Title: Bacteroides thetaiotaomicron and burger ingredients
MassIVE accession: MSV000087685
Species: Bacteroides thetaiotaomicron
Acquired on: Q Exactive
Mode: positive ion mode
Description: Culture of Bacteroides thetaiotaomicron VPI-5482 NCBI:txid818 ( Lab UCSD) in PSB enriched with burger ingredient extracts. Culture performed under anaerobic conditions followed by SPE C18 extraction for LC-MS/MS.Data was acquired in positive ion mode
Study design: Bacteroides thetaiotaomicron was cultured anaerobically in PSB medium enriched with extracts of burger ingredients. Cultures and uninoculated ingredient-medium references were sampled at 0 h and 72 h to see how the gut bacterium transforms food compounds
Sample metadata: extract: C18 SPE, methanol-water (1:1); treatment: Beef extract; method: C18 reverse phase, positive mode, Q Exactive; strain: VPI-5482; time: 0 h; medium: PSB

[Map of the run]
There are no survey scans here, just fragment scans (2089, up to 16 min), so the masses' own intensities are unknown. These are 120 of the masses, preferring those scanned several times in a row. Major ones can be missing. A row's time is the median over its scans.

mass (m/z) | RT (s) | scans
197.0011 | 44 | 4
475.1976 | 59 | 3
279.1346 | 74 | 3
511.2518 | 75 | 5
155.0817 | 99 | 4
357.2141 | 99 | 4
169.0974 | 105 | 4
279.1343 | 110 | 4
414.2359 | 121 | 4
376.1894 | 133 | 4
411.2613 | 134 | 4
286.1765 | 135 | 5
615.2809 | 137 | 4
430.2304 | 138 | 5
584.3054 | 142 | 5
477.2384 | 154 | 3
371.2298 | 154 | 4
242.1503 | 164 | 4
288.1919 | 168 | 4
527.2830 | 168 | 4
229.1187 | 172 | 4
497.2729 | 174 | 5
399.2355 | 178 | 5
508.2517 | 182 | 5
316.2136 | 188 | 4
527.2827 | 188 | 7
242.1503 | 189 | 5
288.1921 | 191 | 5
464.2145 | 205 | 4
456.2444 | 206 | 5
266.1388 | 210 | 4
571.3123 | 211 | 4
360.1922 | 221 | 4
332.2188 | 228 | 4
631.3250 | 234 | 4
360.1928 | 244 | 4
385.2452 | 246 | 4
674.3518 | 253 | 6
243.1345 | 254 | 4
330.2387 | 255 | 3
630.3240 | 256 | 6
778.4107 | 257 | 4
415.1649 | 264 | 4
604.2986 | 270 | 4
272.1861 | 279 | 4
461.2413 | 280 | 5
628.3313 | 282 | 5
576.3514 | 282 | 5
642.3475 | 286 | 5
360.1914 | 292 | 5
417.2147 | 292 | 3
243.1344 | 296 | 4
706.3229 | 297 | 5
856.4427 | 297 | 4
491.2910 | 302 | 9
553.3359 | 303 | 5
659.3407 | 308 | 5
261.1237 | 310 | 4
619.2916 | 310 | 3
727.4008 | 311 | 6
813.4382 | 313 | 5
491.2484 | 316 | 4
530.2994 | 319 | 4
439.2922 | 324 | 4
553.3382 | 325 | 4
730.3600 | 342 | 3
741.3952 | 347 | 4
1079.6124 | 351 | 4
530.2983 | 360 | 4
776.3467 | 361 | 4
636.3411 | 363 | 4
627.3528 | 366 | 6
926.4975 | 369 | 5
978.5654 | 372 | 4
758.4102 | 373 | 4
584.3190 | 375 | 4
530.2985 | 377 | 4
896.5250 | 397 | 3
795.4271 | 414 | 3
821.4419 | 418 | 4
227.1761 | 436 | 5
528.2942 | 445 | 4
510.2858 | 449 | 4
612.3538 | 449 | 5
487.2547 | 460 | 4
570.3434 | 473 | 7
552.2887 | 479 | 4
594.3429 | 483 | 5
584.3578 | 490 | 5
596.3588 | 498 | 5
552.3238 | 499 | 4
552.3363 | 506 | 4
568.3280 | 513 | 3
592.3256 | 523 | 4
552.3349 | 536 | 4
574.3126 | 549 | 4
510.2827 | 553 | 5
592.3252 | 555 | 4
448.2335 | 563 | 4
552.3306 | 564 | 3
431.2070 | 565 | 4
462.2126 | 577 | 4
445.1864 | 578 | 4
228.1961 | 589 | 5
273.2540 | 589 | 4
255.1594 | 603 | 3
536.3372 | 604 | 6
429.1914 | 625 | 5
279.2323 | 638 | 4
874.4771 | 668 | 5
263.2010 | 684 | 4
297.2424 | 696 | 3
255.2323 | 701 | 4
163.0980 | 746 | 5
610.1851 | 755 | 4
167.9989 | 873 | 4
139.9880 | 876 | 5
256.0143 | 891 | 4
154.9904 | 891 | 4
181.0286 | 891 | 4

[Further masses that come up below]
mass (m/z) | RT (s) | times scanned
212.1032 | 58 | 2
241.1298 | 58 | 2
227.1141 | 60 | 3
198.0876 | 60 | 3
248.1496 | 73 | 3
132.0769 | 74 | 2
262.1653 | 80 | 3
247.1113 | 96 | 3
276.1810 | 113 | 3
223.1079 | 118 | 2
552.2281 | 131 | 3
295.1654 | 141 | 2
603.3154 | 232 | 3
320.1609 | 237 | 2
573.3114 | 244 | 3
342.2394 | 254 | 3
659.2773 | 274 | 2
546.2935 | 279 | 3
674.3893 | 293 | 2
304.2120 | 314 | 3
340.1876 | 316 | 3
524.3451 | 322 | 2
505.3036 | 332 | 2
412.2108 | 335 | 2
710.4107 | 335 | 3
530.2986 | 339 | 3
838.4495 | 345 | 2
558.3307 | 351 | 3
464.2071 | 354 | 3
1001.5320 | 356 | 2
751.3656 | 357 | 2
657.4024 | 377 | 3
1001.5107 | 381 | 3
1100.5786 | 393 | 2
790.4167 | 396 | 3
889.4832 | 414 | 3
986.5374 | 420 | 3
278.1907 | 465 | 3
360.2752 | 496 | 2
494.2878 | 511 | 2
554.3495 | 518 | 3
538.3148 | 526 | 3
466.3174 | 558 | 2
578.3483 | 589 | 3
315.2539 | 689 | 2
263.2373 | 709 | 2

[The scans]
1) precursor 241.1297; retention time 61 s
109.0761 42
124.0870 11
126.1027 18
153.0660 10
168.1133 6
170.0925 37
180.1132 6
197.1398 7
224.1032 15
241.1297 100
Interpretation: [M+H]+, C10H16N4O3, NCCC(=O)NC(Cc1cncn1C)C(=O)O, Anserine [level 2].
Peak formulas, by exact mass:
- 109.0761 C6H9N2+
- 124.0870 C6H10N3+
- 126.1027 C6H12N3+
- 153.0660 C7H9N2O2+
- 168.1133 C8H14N3O+
- 170.0925 C7H12N3O2+
- 180.1132 C9H14N3O+
- 197.1398 C9H17N4O+
- 224.1032 C10H14N3O3+
- 241.1297 C10H17N4O3+ precursor

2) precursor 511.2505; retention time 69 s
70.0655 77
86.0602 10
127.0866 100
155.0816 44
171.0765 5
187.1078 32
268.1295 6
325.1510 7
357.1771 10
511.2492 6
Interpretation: [M+H]+ of C22H34N6O8; a weak lead is CC(NC(=O)C1CCCN1C(=O)CNC(=O)C1CC(O)CN1C(=O)C1CCCN1C(=O)CN)C(=O)O or something close to it. Likely class: Polypeptides.
Peak formulas, by exact mass:
- 70.0655 C4H8N+
- 86.0602 C4H8NO+
- 127.0866 C6H11N2O+
- 155.0816 C7H11N2O2+
- 171.0765 C7H11N2O3+
- 187.1078 C8H15N2O3+
- 268.1295 C12H18N3O4+
- 325.1510 C14H21N4O5+
- 357.1771 C15H25N4O6+
- 511.2492 C22H35N6O8+ precursor

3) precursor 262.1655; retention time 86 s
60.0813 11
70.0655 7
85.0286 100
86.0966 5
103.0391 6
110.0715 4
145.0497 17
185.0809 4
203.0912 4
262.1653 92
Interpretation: [M+H]+ of CAR 5:0;O, C12H23NO5 (rule-based lipid annotation). Only the carbons, unsaturation and extra oxygens of the chain are known.
Peak formulas, by exact mass:
- 60.0813 C3H10N+
- 70.0655 C4H8N+
- 85.0286 C4H5O2+
- 86.0966 C5H12N+
- 103.0391 C4H7O3+
- 145.0497 C6H9O4+
- 203.0912 C9H15O5+
- 262.1653 C12H24NO5+ precursor

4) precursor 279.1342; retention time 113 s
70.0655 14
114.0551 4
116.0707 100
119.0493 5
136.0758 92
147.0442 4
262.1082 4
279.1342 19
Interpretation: tyrosyl-proline, C14H18N2O4, [M+H]+, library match (level 2). SMILES O=C(C(N)Cc1ccc(O)cc1)N1CCCC1C(=O)O. (Organic acids and derivatives / Carboxylic acids and derivatives).
Peak formulas, by exact mass:
- 70.0655 C4H8N+ pyrrolinium (proline/pyrrolidine immonium)
- 114.0551 C5H8NO2+
- 116.0707 C5H10NO2+
- 119.0493 C8H7O+
- 136.0758 C8H10NO+ tyrosine immonium
- 147.0442 C9H7O2+
- 262.1082 C14H16NO4+
- 279.1342 C14H19N2O4+ precursor

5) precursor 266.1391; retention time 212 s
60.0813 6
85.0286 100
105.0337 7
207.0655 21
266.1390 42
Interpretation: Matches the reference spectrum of Benzoyl-carnitine. Formula C14H20NO4, ion [M]+, structure C[N+](C)(C)CC(CC(=O)O)OC(=O)c1ccccc1. No standard was run, so an isomer is possible.
Peak formulas, by exact mass:
- 60.0813 C3H10N+ protonated trimethylamine
- 85.0286 C4H5O2+ acylcarnitine marker
- 105.0337 C7H5O+ benzoyl
- 207.0655 C11H11O4+
- 266.1390 C14H20NO4+ precursor

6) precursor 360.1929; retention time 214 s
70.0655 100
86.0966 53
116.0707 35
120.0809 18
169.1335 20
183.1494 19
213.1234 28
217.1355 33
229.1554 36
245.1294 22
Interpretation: [M+H]+ of C19H25N3O4; a weak lead is Phe-Pro-Pro, NC(Cc1ccccc1)C(=O)N1CCCC1C(=O)N1CCCC1C(=O)O or something close to it. A better scan would help confirm this.
Peak formulas, by exact mass:
- 70.0655 C4H8N+
- 86.0966 C5H12N+
- 116.0707 C5H10NO2+
- 120.0809 C8H10N+
- 169.1335 C9H17N2O+
- 183.1494 C10H19N2O+
- 213.1234 C10H17N2O3+
- 229.1554 C11H21N2O3+
- 245.1294 C14H17N2O2+

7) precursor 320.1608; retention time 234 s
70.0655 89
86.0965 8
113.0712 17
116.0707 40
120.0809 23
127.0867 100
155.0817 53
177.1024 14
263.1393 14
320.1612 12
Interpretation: [M+H]+ of C16H21N3O4; a weak lead is Gly-Phe-Pro, NCC(=O)NC(Cc1ccccc1)C(=O)N1CCCC1C(=O)O or something close to it. Likely class: Carboxylic acids and derivatives.
Structure candidates for C16H21N3O4 [M+H]+, most likely first:
- Gly-Phe-Pro, NCC(=O)NC(Cc1ccccc1)C(=O)N1CCCC1C(=O)O: 0.34
- Gly-Pro-Phe, NCC(=O)N1CCCC1C(=O)NC(Cc1ccccc1)C(=O)O: 0.15
- none of these: 0.51
Peak formulas, by exact mass:
- 70.0655 C4H8N+
- 86.0965 C5H12N+
- 113.0712 C5H9N2O+
- 116.0707 C5H10NO2+
- 120.0809 C8H10N+
- 127.0867 C6H11N2O+
- 155.0817 C7H11N2O2+
- 177.1024 C10H13N2O+
- 263.1393 C14H19N2O3+
- 320.1612 C16H22N3O4+ precursor

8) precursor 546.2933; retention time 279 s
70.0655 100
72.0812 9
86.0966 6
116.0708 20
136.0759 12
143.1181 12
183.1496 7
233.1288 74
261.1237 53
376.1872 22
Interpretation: [M+H]+ of C27H39N5O7; a weak lead is CC(N)C(=O)NC(C(=O)N1CCCC1C(=O)NC(Cc1ccc(O)cc1)C(=O)N1CCCC1C(=O)O)C(C)C or something close to it. Likely class: Polypeptides.
Peak formulas, by exact mass:
- 70.0655 C4H8N+
- 72.0812 C4H10N+
- 86.0966 C5H12N+
- 116.0708 C5H10NO2+
- 136.0759 C8H10NO+
- 143.1181 C7H15N2O+
- 183.1496 C10H19N2O+
- 233.1288 C13H17N2O2+
- 261.1237 C14H17N2O3+
- 376.1872 C19H26N3O5+

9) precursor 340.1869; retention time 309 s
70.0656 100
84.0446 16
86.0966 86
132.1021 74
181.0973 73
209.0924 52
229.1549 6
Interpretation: [M+H]+ of C16H25N3O5; a weak lead is CCC(C)C(NC(=O)C1CCC(=O)N1)C(=O)N1CCCC1C(=O)O or something close to it.
Structure candidates for C16H25N3O5 [M+H]+, most likely first:
- CCC(C)C(NC(=O)C1CCC(=O)N1)C(=O)N1CCCC1C(=O)O: 0.06
- CC(C)CC(NC(=O)C1CCCN1C(=O)C1CCC(=O)N1)C(=O)O (in silico): 0.03
- CCC(C)C(NC(=O)C1CCCN1C(=O)C1CCC(=O)N1)C(=O)O (in silico): 0.03
- none of these: 0.88
Peak formulas, by exact mass:
- 70.0656 C4H8N+
- 84.0446 C4H6NO+
- 86.0966 C5H12N+
- 132.1021 C6H14NO2+
- 181.0973 C9H13N2O2+
- 209.0924 C10H13N2O3+
- 229.1549 C11H21N2O3+

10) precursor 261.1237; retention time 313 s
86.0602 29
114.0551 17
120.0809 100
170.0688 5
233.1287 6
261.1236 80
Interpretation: Formula C14H16N2O3, ion [M+H]+. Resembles cyclo(Phe-4-Hyp) (C1C(O)CN2C(=O)C(Cc3ccccc3)NC(=O)C12) but not peak for peak; possibly an isomer. Ambiguous: cyclo(-L-Phe-D-6-Hyp) (O=C1C(Cc2ccccc2)NC(=O)C2(O)CCCN12) fits too.
Peak formulas, by exact mass:
- 114.0551 C5H8NO2+
- 120.0809 C8H10N+
- 233.1287 C13H17N2O2+
- 261.1236 C14H17N2O3+ precursor

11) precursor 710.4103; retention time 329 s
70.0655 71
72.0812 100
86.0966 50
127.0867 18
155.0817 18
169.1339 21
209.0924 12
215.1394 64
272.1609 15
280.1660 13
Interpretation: [M+H]+ of C33H55N7O10; probably CC(C)CC(NC(=O)C(NC(=O)C1CCCN1C(=O)C(N)CCC(=O)O)C(C)C)C(=O)NCC(=O)N1CCCC1C(=O)NC(C(=O)O)C(C)C or a near isomer.
Peak formulas, by exact mass:
- 70.0655 C4H8N+
- 72.0812 C4H10N+
- 86.0966 C5H12N+
- 127.0867 C6H11N2O+
- 155.0817 C7H11N2O2+
- 169.1339 C9H17N2O+
- 209.0924 C10H13N2O3+
- 215.1394 C10H19N2O3+
- 272.1609 C12H22N3O4+
- 280.1660 C14H22N3O3+

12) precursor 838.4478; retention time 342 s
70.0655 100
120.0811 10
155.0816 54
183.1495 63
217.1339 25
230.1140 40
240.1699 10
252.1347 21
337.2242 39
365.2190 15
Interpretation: [M+H]+ of C41H59N9O10; a weak lead is CCC(C)C(NC(=O)C1CCCN1C(=O)CNC(=O)C1CCCN1C(=O)C(Cc1ccccc1)NC(=O)C1CCCN1)C(=O)N1CCCC1C(=O)NC(CC(N)=O)C(=O)O or something close to it. Likely class: Peptidomimetics.
Structure candidates for C41H59N9O10 [M+H]+, most likely first:
- CCC(C)C(NC(=O)C1CCCN1C(=O)CNC(=O)C1CCCN1C(=O)C(Cc1ccccc1)NC(=O)C1CCCN1)C(=O)N1CCCC1C(=O)NC(CC(N)=O)C(=O)O: 0.42
- CC(C)CC(NC(=O)C1CCCN1C(=O)CNC(=O)C1CCCN1C(=O)C(Cc1ccccc1)NC(=O)C1CCCN1)C(=O)N1CCCC1C(=O)NC(CC(N)=O)C(=O)O (in silico): 0.03
- none of these: 0.55
Peak formulas, by exact mass:
- 70.0655 C4H8N+
- 120.0811 C8H10N+
- 155.0816 C7H11N2O2+
- 183.1495 C10H19N2O+
- 217.1339 C13H17N2O+
- 230.1140 C9H16N3O4+
- 240.1699 C10H20N6O+•
- 252.1347 C12H18N3O3+
- 337.2242 C17H29N4O3+

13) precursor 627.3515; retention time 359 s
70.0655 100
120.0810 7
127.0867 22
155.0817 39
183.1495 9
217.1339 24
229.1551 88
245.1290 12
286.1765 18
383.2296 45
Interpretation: [M+H]+ of C32H46N6O7; probably Isoleucine, L-prolyl-phenylalanyl-prolylglycyl-prolyl-, CCC(C)C(NC(=O)C1CCCN1C(=O)CNC(=O)C1CCCN1C(=O)C(Cc1ccccc1)NC(=O)C1CCCN1)C(=O)O or a near isomer. Likely class: Polypeptides.
Peak formulas, by exact mass:
- 70.0655 C4H8N+
- 120.0810 C8H10N+
- 127.0867 C6H11N2O+
- 155.0817 C7H11N2O2+
- 183.1495 C10H19N2O+
- 217.1339 C13H17N2O+
- 229.1551 C11H21N2O3+
- 245.1290 C14H17N2O2+
- 286.1765 C13H24N3O4+
- 383.2296 C18H31N4O5+

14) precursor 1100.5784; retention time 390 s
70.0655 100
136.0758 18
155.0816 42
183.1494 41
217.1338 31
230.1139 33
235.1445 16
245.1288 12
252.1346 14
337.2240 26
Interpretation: [M+H]+ of C55H77N11O13; a weak lead is CCC(C)C(NC(=O)C1CCCN1C(=O)CNC(=O)C1CCCN1C(=O)C(Cc1ccccc1)NC(=O)C1CCCN1C(=O)C(Cc1ccc(O)cc1)NC(=O)C(N)C(C)C)C(=O)N1CCCC1C(=O)NC(CC(N)=O)C(=O)O or something close to it. Likely class: Carboxylic acids and derivatives.
Peak formulas, by exact mass:
- 70.0655 C4H8N+
- 136.0758 C8H10NO+
- 155.0816 C7H11N2O2+
- 183.1494 C10H19N2O+
- 217.1338 C13H17N2O+
- 230.1139 C9H16N3O4+
- 235.1445 C13H19N2O2+
- 245.1288 C14H17N2O2+
- 252.1346 C12H18N3O3+

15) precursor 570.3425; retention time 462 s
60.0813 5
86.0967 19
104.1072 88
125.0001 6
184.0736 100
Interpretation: A weak lead: LPC 18:1;O3, C26H52NO10P, [M+H]+.
Peak formulas, by exact mass:
- 60.0813 C3H10N+
- 86.0967 C5H12N+
- 104.1072 C5H14NO+
- 125.0001 C2H6O4P+
- 184.0736 C5H15NO4P+

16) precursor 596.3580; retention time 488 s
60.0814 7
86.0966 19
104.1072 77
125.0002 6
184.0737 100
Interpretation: Probably PC 20:1;O2, C28H54NO10P, as [M+H]+.
Peak formulas, by exact mass:
- 60.0814 C3H10N+
- 86.0966 C5H12N+
- 104.1072 C5H14NO+
- 125.0002 C2H6O4P+
- 184.0737 C5H15NO4P+

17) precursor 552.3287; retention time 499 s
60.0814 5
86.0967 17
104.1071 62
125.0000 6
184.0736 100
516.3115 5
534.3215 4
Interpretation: A weak lead: LPC 18:2;O2, C26H50NO9P, [M+H]+.
Peak formulas, by exact mass:
- 60.0814 C3H10N+
- 86.0967 C5H12N+
- 104.1071 C5H14NO+
- 125.0000 C2H6O4P+
- 184.0736 C5H15NO4P+

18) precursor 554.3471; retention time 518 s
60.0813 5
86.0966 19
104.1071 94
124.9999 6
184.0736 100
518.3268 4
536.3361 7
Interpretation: A weak lead: PC 18:0;O, C26H52NO9P, [M+H]+.
Peak formulas, by exact mass:
- 60.0813 C3H10N+
- 86.0966 C5H12N+
- 104.1071 C5H14NO+
- 124.9999 C2H6O4P+
- 184.0736 C5H15NO4P+
- 536.3361 C26H51NO8P+

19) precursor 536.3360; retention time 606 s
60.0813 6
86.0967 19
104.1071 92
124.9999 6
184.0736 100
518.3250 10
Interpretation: A weak lead: LPC 18:2;O, C26H50NO8P, [M+H]+.
Peak formulas, by exact mass:
- 60.0813 C3H10N+
- 86.0967 C5H12N+
- 104.1071 C5H14NO+
- 124.9999 C2H6O4P+
- 184.0736 C5H15NO4P+
- 518.3250 C26H49NO7P+

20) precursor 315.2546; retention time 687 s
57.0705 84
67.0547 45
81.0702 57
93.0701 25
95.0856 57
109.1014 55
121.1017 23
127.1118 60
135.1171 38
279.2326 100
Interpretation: A weak lead: FA 18:1;O2, C18H34O4, [M+H]+.
Peak formulas, by exact mass:
- 57.0705 C4H9+
- 67.0547 C5H7+
- 81.0702 C6H9+
- 93.0701 C7H9+
- 95.0856 C7H11+
- 109.1014 C8H13+
- 121.1017 C9H13+
- 127.1118 C8H15O+
- 135.1171 C10H15+
- 279.2326 C18H31O2+

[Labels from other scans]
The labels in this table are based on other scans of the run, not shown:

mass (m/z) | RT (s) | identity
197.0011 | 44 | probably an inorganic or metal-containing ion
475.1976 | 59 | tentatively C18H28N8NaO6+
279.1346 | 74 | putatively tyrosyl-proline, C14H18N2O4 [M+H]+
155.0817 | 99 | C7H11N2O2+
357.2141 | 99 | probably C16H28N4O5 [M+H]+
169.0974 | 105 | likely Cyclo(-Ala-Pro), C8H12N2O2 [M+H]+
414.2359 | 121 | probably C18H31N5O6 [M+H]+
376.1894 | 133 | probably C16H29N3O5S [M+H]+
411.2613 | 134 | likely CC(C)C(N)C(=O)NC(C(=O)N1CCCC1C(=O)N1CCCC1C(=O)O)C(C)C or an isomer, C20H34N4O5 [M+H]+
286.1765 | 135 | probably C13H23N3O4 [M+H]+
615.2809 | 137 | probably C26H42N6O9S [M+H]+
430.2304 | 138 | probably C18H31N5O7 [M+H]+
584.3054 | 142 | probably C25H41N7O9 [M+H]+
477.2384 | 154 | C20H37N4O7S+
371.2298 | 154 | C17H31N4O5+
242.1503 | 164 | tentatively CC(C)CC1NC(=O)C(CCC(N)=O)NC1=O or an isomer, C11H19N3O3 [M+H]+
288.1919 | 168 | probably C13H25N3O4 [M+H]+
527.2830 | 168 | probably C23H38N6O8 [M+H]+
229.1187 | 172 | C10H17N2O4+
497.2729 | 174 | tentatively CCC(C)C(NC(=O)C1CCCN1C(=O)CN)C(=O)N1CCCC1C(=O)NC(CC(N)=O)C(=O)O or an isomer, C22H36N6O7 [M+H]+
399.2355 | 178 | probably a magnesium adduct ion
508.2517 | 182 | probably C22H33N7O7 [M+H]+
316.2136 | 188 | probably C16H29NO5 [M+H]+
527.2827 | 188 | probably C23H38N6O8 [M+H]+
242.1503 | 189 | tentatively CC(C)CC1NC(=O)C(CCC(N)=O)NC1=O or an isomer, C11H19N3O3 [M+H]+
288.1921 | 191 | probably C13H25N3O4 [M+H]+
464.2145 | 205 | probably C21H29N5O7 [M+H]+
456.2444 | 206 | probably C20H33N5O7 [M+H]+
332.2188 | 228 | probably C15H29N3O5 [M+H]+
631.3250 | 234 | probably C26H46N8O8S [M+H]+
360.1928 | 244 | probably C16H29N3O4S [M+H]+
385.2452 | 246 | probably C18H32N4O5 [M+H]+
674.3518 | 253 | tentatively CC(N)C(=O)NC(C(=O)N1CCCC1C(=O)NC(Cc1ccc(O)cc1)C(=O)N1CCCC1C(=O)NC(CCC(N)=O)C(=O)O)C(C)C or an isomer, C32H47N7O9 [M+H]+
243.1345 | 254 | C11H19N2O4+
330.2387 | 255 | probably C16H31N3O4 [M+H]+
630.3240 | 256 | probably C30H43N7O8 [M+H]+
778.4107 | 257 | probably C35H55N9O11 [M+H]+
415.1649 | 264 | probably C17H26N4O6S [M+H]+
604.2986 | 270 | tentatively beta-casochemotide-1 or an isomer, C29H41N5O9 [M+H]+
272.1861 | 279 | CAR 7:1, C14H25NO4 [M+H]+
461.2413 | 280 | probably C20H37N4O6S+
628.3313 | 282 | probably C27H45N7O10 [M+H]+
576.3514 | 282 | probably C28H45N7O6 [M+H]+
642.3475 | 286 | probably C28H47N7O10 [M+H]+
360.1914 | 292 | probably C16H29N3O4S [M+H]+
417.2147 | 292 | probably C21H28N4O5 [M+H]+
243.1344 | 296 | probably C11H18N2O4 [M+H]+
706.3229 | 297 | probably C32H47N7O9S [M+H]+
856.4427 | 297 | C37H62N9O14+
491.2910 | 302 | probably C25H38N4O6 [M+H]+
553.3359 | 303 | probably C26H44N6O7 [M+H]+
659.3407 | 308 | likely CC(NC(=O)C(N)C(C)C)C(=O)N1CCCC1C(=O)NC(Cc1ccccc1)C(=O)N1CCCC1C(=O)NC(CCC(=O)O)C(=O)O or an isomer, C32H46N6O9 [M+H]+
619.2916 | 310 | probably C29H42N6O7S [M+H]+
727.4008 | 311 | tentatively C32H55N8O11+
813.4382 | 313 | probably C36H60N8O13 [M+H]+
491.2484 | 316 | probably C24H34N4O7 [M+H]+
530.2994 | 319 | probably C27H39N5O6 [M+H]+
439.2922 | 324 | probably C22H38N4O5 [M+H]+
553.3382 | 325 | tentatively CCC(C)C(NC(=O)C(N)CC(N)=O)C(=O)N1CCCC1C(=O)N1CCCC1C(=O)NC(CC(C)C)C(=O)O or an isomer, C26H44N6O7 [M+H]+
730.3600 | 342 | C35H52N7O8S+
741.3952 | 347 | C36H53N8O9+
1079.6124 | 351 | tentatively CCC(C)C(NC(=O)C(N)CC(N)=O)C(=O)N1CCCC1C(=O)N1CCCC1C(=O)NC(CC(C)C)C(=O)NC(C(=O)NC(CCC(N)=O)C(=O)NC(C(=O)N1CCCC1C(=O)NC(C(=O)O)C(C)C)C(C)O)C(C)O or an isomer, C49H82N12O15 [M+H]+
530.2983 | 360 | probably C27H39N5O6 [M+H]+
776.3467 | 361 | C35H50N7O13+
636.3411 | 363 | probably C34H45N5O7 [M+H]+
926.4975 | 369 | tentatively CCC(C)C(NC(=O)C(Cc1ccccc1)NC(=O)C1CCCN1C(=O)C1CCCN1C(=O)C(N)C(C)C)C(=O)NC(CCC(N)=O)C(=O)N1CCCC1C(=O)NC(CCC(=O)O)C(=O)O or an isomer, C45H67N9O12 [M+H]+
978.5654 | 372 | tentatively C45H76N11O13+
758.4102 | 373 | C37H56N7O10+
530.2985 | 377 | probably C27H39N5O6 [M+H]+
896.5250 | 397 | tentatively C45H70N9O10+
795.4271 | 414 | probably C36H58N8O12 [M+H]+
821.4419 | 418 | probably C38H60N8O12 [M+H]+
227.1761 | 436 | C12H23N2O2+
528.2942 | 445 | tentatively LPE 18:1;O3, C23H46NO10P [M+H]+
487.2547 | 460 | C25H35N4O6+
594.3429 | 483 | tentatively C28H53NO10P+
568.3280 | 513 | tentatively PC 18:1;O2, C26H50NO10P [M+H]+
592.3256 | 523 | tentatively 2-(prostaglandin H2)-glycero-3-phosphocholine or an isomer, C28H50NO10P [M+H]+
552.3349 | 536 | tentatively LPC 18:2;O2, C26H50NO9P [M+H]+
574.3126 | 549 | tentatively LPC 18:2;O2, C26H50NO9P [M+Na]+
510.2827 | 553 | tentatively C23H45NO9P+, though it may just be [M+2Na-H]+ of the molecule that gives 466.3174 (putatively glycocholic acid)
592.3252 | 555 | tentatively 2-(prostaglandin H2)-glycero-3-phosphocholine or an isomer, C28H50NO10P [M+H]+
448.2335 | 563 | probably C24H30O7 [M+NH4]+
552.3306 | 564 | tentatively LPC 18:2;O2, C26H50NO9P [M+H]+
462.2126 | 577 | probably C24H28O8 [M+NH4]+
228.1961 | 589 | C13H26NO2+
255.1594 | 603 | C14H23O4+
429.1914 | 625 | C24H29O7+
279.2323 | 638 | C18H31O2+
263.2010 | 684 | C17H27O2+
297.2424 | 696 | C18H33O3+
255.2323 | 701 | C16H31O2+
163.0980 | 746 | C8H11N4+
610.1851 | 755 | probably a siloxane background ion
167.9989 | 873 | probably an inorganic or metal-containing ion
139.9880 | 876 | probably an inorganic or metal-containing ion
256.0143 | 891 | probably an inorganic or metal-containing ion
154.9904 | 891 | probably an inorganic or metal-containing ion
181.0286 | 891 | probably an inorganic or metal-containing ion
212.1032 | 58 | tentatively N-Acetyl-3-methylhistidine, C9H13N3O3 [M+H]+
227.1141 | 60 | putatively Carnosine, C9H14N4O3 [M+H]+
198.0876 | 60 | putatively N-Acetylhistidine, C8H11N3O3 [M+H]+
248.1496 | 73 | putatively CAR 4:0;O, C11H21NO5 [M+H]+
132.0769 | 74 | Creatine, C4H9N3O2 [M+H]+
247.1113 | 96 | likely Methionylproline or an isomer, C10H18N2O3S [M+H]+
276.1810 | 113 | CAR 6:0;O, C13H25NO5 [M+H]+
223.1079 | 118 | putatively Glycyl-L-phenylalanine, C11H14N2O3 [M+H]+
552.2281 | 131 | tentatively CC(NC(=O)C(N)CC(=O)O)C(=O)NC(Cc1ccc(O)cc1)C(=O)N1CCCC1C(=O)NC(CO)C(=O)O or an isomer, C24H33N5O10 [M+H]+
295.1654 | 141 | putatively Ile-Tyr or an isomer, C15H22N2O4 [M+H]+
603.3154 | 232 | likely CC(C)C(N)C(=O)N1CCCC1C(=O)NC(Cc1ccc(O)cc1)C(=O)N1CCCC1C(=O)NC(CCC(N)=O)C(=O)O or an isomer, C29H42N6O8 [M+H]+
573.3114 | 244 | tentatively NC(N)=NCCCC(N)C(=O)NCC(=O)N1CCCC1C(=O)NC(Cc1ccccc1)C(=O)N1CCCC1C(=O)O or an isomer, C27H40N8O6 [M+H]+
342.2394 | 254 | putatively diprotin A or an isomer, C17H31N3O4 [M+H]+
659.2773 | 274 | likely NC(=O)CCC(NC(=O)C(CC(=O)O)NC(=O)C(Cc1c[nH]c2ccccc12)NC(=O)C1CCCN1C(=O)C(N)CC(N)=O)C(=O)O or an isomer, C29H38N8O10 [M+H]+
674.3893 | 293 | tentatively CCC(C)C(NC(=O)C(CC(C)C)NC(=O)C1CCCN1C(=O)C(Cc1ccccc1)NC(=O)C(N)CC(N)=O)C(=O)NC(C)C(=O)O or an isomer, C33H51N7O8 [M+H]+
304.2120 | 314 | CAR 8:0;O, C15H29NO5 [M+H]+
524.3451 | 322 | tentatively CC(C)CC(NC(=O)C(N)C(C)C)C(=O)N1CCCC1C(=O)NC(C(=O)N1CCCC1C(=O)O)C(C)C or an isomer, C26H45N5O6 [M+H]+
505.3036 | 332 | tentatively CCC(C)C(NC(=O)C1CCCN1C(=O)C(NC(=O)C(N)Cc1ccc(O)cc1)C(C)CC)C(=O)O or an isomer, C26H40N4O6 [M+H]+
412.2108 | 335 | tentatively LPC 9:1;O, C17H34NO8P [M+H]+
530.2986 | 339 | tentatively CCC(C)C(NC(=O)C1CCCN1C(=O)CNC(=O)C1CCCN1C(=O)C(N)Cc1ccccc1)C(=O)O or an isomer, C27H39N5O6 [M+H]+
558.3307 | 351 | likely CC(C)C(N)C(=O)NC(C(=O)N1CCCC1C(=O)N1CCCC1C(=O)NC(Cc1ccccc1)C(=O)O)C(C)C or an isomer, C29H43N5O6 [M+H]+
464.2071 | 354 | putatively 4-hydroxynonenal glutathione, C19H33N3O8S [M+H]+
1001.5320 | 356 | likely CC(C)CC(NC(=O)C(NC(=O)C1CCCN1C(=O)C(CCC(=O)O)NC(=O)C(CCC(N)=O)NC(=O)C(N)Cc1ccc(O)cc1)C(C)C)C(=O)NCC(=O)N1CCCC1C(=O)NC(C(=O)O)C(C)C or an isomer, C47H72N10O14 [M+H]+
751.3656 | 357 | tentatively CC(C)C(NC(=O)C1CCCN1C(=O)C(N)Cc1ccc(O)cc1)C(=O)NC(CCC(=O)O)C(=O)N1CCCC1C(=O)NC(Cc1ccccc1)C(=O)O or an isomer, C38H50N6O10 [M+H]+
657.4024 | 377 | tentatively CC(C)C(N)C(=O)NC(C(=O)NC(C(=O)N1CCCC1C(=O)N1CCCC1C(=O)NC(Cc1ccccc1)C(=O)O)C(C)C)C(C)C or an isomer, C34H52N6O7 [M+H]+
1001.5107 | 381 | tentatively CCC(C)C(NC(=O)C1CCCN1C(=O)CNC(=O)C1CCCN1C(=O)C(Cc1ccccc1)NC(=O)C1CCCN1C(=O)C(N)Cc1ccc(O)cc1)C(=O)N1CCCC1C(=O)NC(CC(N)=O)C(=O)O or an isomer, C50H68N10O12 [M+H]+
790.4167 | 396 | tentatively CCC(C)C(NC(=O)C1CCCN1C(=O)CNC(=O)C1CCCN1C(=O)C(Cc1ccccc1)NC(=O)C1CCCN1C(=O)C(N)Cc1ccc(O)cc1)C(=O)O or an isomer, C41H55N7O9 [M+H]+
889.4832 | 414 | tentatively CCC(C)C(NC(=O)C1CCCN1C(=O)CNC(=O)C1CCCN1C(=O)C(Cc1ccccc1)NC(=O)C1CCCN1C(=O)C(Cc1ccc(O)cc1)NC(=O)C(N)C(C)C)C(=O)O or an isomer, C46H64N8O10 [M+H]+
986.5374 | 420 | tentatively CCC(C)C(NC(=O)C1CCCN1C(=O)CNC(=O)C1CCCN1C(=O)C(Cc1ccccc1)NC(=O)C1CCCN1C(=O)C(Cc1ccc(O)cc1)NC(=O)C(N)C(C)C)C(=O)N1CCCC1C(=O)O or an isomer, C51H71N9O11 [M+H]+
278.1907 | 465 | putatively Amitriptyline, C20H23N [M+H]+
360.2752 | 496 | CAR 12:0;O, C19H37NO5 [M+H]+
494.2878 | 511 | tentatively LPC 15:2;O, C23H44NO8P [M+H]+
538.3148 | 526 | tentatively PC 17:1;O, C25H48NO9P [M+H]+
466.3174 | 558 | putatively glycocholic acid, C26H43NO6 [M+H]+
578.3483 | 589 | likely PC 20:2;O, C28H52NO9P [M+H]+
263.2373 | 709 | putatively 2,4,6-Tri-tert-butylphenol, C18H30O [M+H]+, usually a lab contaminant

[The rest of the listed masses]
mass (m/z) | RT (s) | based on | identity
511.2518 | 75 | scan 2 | tentatively CC(NC(=O)C1CCCN1C(=O)CNC(=O)C1CC(O)CN1C(=O)C1CCCN1C(=O)CN)C(=O)O or an isomer, C22H34N6O8 [M+H]+
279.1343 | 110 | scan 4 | putatively tyrosyl-proline, C14H18N2O4 [M+H]+
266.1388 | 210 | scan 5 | putatively Benzoyl-carnitine, C14H20NO4 [M]+
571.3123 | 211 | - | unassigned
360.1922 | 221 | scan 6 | tentatively Phe-Pro-Pro or an isomer, C19H25N3O4 [M+H]+
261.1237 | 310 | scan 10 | tentatively cyclo(Phe-4-Hyp) or an isomer, C14H16N2O3 [M+H]+
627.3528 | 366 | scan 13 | likely Isoleucine, L-prolyl-phenylalanyl-prolylglycyl-prolyl- or an isomer, C32H46N6O7 [M+H]+
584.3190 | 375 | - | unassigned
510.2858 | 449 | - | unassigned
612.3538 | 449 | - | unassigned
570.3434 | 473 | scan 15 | tentatively LPC 18:1;O3, C26H52NO10P [M+H]+
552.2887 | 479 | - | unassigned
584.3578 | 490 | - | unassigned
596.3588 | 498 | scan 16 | likely PC 20:1;O2, C28H54NO10P [M+H]+
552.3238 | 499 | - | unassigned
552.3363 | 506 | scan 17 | tentatively LPC 18:2;O2, C26H50NO9P [M+H]+
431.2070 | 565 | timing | probably [M+H]+ of the molecule that gives 448.2335 (C24H30O7)
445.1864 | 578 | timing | probably [M+H]+ of the molecule that gives 462.2126 (C24H28O8)
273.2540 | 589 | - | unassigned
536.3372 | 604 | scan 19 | tentatively LPC 18:2;O, C26H50NO8P [M+H]+
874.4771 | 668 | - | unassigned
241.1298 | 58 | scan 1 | putatively Anserine, C10H16N4O3 [M+H]+
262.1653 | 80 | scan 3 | CAR 5:0;O, C12H23NO5 [M+H]+
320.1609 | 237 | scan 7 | tentatively Gly-Phe-Pro or an isomer, C16H21N3O4 [M+H]+
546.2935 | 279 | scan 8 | tentatively CC(N)C(=O)NC(C(=O)N1CCCC1C(=O)NC(Cc1ccc(O)cc1)C(=O)N1CCCC1C(=O)O)C(C)C or an isomer, C27H39N5O7 [M+H]+
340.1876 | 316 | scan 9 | tentatively CCC(C)C(NC(=O)C1CCC(=O)N1)C(=O)N1CCCC1C(=O)O or an isomer, C16H25N3O5 [M+H]+
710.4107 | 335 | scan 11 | likely CC(C)CC(NC(=O)C(NC(=O)C1CCCN1C(=O)C(N)CCC(=O)O)C(C)C)C(=O)NCC(=O)N1CCCC1C(=O)NC(C(=O)O)C(C)C or an isomer, C33H55N7O10 [M+H]+
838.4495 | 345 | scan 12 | tentatively CCC(C)C(NC(=O)C1CCCN1C(=O)CNC(=O)C1CCCN1C(=O)C(Cc1ccccc1)NC(=O)C1CCCN1)C(=O)N1CCCC1C(=O)NC(CC(N)=O)C(=O)O or an isomer, C41H59N9O10 [M+H]+
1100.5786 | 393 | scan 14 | tentatively CCC(C)C(NC(=O)C1CCCN1C(=O)CNC(=O)C1CCCN1C(=O)C(Cc1ccccc1)NC(=O)C1CCCN1C(=O)C(Cc1ccc(O)cc1)NC(=O)C(N)C(C)C)C(=O)N1CCCC1C(=O)NC(CC(N)=O)C(=O)O or an isomer, C55H77N11O13 [M+H]+
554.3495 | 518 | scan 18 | tentatively PC 18:0;O, C26H52NO9P [M+H]+
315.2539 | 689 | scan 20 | tentatively FA 18:1;O2, C18H34O4 [M+H]+

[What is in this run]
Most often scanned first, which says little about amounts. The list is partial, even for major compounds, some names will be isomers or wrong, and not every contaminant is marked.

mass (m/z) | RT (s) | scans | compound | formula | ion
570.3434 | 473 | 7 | tentatively LPC 18:1;O3 | C26H52NO10P | [M+H]+
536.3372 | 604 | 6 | tentatively LPC 18:2;O | C26H50NO8P | [M+H]+
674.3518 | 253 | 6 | tentatively CC(N)C(=O)NC(C(=O)N1CCCC1C(=O)NC(Cc1ccc(O)cc1)C(=O)N1CCCC1C(=O)NC(CCC(N)=O)C(=O)O)C(C)C or an isomer | C32H47N7O9 | [M+H]+
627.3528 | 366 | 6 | likely Isoleucine, L-prolyl-phenylalanyl-prolylglycyl-prolyl- or an isomer | C32H46N6O7 | [M+H]+
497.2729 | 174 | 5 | tentatively CCC(C)C(NC(=O)C1CCCN1C(=O)CN)C(=O)N1CCCC1C(=O)NC(CC(N)=O)C(=O)O or an isomer | C22H36N6O7 | [M+H]+
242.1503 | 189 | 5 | tentatively CC(C)CC1NC(=O)C(CCC(N)=O)NC1=O or an isomer | C11H19N3O3 | [M+H]+
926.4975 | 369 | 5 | tentatively CCC(C)C(NC(=O)C(Cc1ccccc1)NC(=O)C1CCCN1C(=O)C1CCCN1C(=O)C(N)C(C)C)C(=O)NC(CCC(N)=O)C(=O)N1CCCC1C(=O)NC(CCC(=O)O)C(=O)O or an isomer | C45H67N9O12 | [M+H]+
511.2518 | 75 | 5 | tentatively CC(NC(=O)C1CCCN1C(=O)CNC(=O)C1CC(O)CN1C(=O)C1CCCN1C(=O)CN)C(=O)O or an isomer | C22H34N6O8 | [M+H]+
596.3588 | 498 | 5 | likely PC 20:1;O2 | C28H54NO10P | [M+H]+
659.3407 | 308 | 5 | likely CC(NC(=O)C(N)C(C)C)C(=O)N1CCCC1C(=O)NC(Cc1ccccc1)C(=O)N1CCCC1C(=O)NC(CCC(=O)O)C(=O)O or an isomer | C32H46N6O9 | [M+H]+
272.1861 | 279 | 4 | CAR 7:1 | C14H25NO4 | [M+H]+
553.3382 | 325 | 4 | tentatively CCC(C)C(NC(=O)C(N)CC(N)=O)C(=O)N1CCCC1C(=O)N1CCCC1C(=O)NC(CC(C)C)C(=O)O or an isomer | C26H44N6O7 | [M+H]+
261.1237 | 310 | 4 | tentatively cyclo(Phe-4-Hyp) or an isomer | C14H16N2O3 | [M+H]+
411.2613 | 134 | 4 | likely CC(C)C(N)C(=O)NC(C(=O)N1CCCC1C(=O)N1CCCC1C(=O)O)C(C)C or an isomer | C20H34N4O5 | [M+H]+
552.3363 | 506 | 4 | tentatively LPC 18:2;O2 | C26H50NO9P | [M+H]+
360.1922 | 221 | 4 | tentatively Phe-Pro-Pro or an isomer | C19H25N3O4 | [M+H]+
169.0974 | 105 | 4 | likely Cyclo(-Ala-Pro) | C8H12N2O2 | [M+H]+
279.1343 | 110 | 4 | putatively tyrosyl-proline | C14H18N2O4 | [M+H]+
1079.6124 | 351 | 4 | tentatively CCC(C)C(NC(=O)C(N)CC(N)=O)C(=O)N1CCCC1C(=O)N1CCCC1C(=O)NC(CC(C)C)C(=O)NC(C(=O)NC(CCC(N)=O)C(=O)NC(C(=O)N1CCCC1C(=O)NC(C(=O)O)C(C)C)C(C)O)C(C)O or an isomer | C49H82N12O15 | [M+H]+
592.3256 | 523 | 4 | tentatively 2-(prostaglandin H2)-glycero-3-phosphocholine or an isomer | C28H50NO10P | [M+H]+
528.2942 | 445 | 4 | tentatively LPE 18:1;O3 | C23H46NO10P | [M+H]+
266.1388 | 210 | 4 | putatively Benzoyl-carnitine | C14H20NO4 | [M]+
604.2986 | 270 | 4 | tentatively beta-casochemotide-1 or an isomer | C29H41N5O9 | [M+H]+
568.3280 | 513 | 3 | tentatively PC 18:1;O2 | C26H50NO10P | [M+H]+
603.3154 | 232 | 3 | likely CC(C)C(N)C(=O)N1CCCC1C(=O)NC(Cc1ccc(O)cc1)C(=O)N1CCCC1C(=O)NC(CCC(N)=O)C(=O)O or an isomer | C29H42N6O8 | [M+H]+
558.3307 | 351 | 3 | likely CC(C)C(N)C(=O)NC(C(=O)N1CCCC1C(=O)N1CCCC1C(=O)NC(Cc1ccccc1)C(=O)O)C(C)C or an isomer | C29H43N5O6 | [M+H]+
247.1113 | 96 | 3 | likely Methionylproline or an isomer | C10H18N2O3S | [M+H]+
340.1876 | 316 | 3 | tentatively CCC(C)C(NC(=O)C1CCC(=O)N1)C(=O)N1CCCC1C(=O)O or an isomer | C16H25N3O5 | [M+H]+
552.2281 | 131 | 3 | tentatively CC(NC(=O)C(N)CC(=O)O)C(=O)NC(Cc1ccc(O)cc1)C(=O)N1CCCC1C(=O)NC(CO)C(=O)O or an isomer | C24H33N5O10 | [M+H]+
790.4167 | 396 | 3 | tentatively CCC(C)C(NC(=O)C1CCCN1C(=O)CNC(=O)C1CCCN1C(=O)C(Cc1ccccc1)NC(=O)C1CCCN1C(=O)C(N)Cc1ccc(O)cc1)C(=O)O or an isomer | C41H55N7O9 | [M+H]+
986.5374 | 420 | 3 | tentatively CCC(C)C(NC(=O)C1CCCN1C(=O)CNC(=O)C1CCCN1C(=O)C(Cc1ccccc1)NC(=O)C1CCCN1C(=O)C(Cc1ccc(O)cc1)NC(=O)C(N)C(C)C)C(=O)N1CCCC1C(=O)O or an isomer | C51H71N9O11 | [M+H]+
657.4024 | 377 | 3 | tentatively CC(C)C(N)C(=O)NC(C(=O)NC(C(=O)N1CCCC1C(=O)N1CCCC1C(=O)NC(Cc1ccccc1)C(=O)O)C(C)C)C(C)C or an isomer | C34H52N6O7 | [M+H]+
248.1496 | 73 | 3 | putatively CAR 4:0;O | C11H21NO5 | [M+H]+
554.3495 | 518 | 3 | tentatively PC 18:0;O | C26H52NO9P | [M+H]+
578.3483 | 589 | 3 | likely PC 20:2;O | C28H52NO9P | [M+H]+
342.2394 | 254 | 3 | putatively diprotin A or an isomer | C17H31N3O4 | [M+H]+
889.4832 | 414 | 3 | tentatively CCC(C)C(NC(=O)C1CCCN1C(=O)CNC(=O)C1CCCN1C(=O)C(Cc1ccccc1)NC(=O)C1CCCN1C(=O)C(Cc1ccc(O)cc1)NC(=O)C(N)C(C)C)C(=O)O or an isomer | C46H64N8O10 | [M+H]+
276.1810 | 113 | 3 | CAR 6:0;O | C13H25NO5 | [M+H]+
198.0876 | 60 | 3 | putatively N-Acetylhistidine | C8H11N3O3 | [M+H]+
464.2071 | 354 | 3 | putatively 4-hydroxynonenal glutathione | C19H33N3O8S | [M+H]+
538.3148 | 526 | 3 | tentatively PC 17:1;O | C25H48NO9P | [M+H]+
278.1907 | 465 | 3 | putatively Amitriptyline | C20H23N | [M+H]+
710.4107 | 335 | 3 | likely CC(C)CC(NC(=O)C(NC(=O)C1CCCN1C(=O)C(N)CCC(=O)O)C(C)C)C(=O)NCC(=O)N1CCCC1C(=O)NC(C(=O)O)C(C)C or an isomer | C33H55N7O10 | [M+H]+
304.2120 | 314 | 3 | CAR 8:0;O | C15H29NO5 | [M+H]+
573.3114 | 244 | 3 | tentatively NC(N)=NCCCC(N)C(=O)NCC(=O)N1CCCC1C(=O)NC(Cc1ccccc1)C(=O)N1CCCC1C(=O)O or an isomer | C27H40N8O6 | [M+H]+
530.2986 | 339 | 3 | tentatively CCC(C)C(NC(=O)C1CCCN1C(=O)CNC(=O)C1CCCN1C(=O)C(N)Cc1ccccc1)C(=O)O or an isomer | C27H39N5O6 | [M+H]+
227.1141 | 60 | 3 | putatively Carnosine | C9H14N4O3 | [M+H]+
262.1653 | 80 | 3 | CAR 5:0;O | C12H23NO5 | [M+H]+
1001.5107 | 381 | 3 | tentatively CCC(C)C(NC(=O)C1CCCN1C(=O)CNC(=O)C1CCCN1C(=O)C(Cc1ccccc1)NC(=O)C1CCCN1C(=O)C(N)Cc1ccc(O)cc1)C(=O)N1CCCC1C(=O)NC(CC(N)=O)C(=O)O or an isomer | C50H68N10O12 | [M+H]+
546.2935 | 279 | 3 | tentatively CC(N)C(=O)NC(C(=O)N1CCCC1C(=O)NC(Cc1ccc(O)cc1)C(=O)N1CCCC1C(=O)O)C(C)C or an isomer | C27H39N5O7 | [M+H]+
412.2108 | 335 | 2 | tentatively LPC 9:1;O | C17H34NO8P | [M+H]+
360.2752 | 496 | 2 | CAR 12:0;O | C19H37NO5 | [M+H]+
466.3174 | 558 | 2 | putatively glycocholic acid | C26H43NO6 | [M+H]+
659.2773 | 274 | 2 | likely NC(=O)CCC(NC(=O)C(CC(=O)O)NC(=O)C(Cc1c[nH]c2ccccc12)NC(=O)C1CCCN1C(=O)C(N)CC(N)=O)C(=O)O or an isomer | C29H38N8O10 | [M+H]+
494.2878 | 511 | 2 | tentatively LPC 15:2;O | C23H44NO8P | [M+H]+
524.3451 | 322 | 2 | tentatively CC(C)CC(NC(=O)C(N)C(C)C)C(=O)N1CCCC1C(=O)NC(C(=O)N1CCCC1C(=O)O)C(C)C or an isomer | C26H45N5O6 | [M+H]+
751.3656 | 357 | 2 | tentatively CC(C)C(NC(=O)C1CCCN1C(=O)C(N)Cc1ccc(O)cc1)C(=O)NC(CCC(=O)O)C(=O)N1CCCC1C(=O)NC(Cc1ccccc1)C(=O)O or an isomer | C38H50N6O10 | [M+H]+
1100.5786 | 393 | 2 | tentatively CCC(C)C(NC(=O)C1CCCN1C(=O)CNC(=O)C1CCCN1C(=O)C(Cc1ccccc1)NC(=O)C1CCCN1C(=O)C(Cc1ccc(O)cc1)NC(=O)C(N)C(C)C)C(=O)N1CCCC1C(=O)NC(CC(N)=O)C(=O)O or an isomer | C55H77N11O13 | [M+H]+
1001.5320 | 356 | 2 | likely CC(C)CC(NC(=O)C(NC(=O)C1CCCN1C(=O)C(CCC(=O)O)NC(=O)C(CCC(N)=O)NC(=O)C(N)Cc1ccc(O)cc1)C(C)C)C(=O)NCC(=O)N1CCCC1C(=O)NC(C(=O)O)C(C)C or an isomer | C47H72N10O14 | [M+H]+
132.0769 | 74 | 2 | Creatine | C4H9N3O2 | [M+H]+
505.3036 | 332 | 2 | tentatively CCC(C)C(NC(=O)C1CCCN1C(=O)C(NC(=O)C(N)Cc1ccc(O)cc1)C(C)CC)C(=O)O or an isomer | C26H40N4O6 | [M+H]+
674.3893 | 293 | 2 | tentatively CCC(C)C(NC(=O)C(CC(C)C)NC(=O)C1CCCN1C(=O)C(Cc1ccccc1)NC(=O)C(N)CC(N)=O)C(=O)NC(C)C(=O)O or an isomer | C33H51N7O8 | [M+H]+
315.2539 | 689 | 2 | tentatively FA 18:1;O2 | C18H34O4 | [M+H]+
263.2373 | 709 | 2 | putatively 2,4,6-Tri-tert-butylphenol, usually a lab contaminant | C18H30O | [M+H]+
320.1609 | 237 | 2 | tentatively Gly-Phe-Pro or an isomer | C16H21N3O4 | [M+H]+
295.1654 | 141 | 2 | putatively Ile-Tyr or an isomer | C15H22N2O4 | [M+H]+
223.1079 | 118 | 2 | putatively Glycyl-L-phenylalanine | C11H14N2O3 | [M+H]+
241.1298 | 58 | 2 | putatively Anserine | C10H16N4O3 | [M+H]+
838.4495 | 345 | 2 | tentatively CCC(C)C(NC(=O)C1CCCN1C(=O)CNC(=O)C1CCCN1C(=O)C(Cc1ccccc1)NC(=O)C1CCCN1)C(=O)N1CCCC1C(=O)NC(CC(N)=O)C(=O)O or an isomer | C41H59N9O10 | [M+H]+
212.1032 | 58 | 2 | tentatively N-Acetyl-3-methylhistidine | C9H13N3O3 | [M+H]+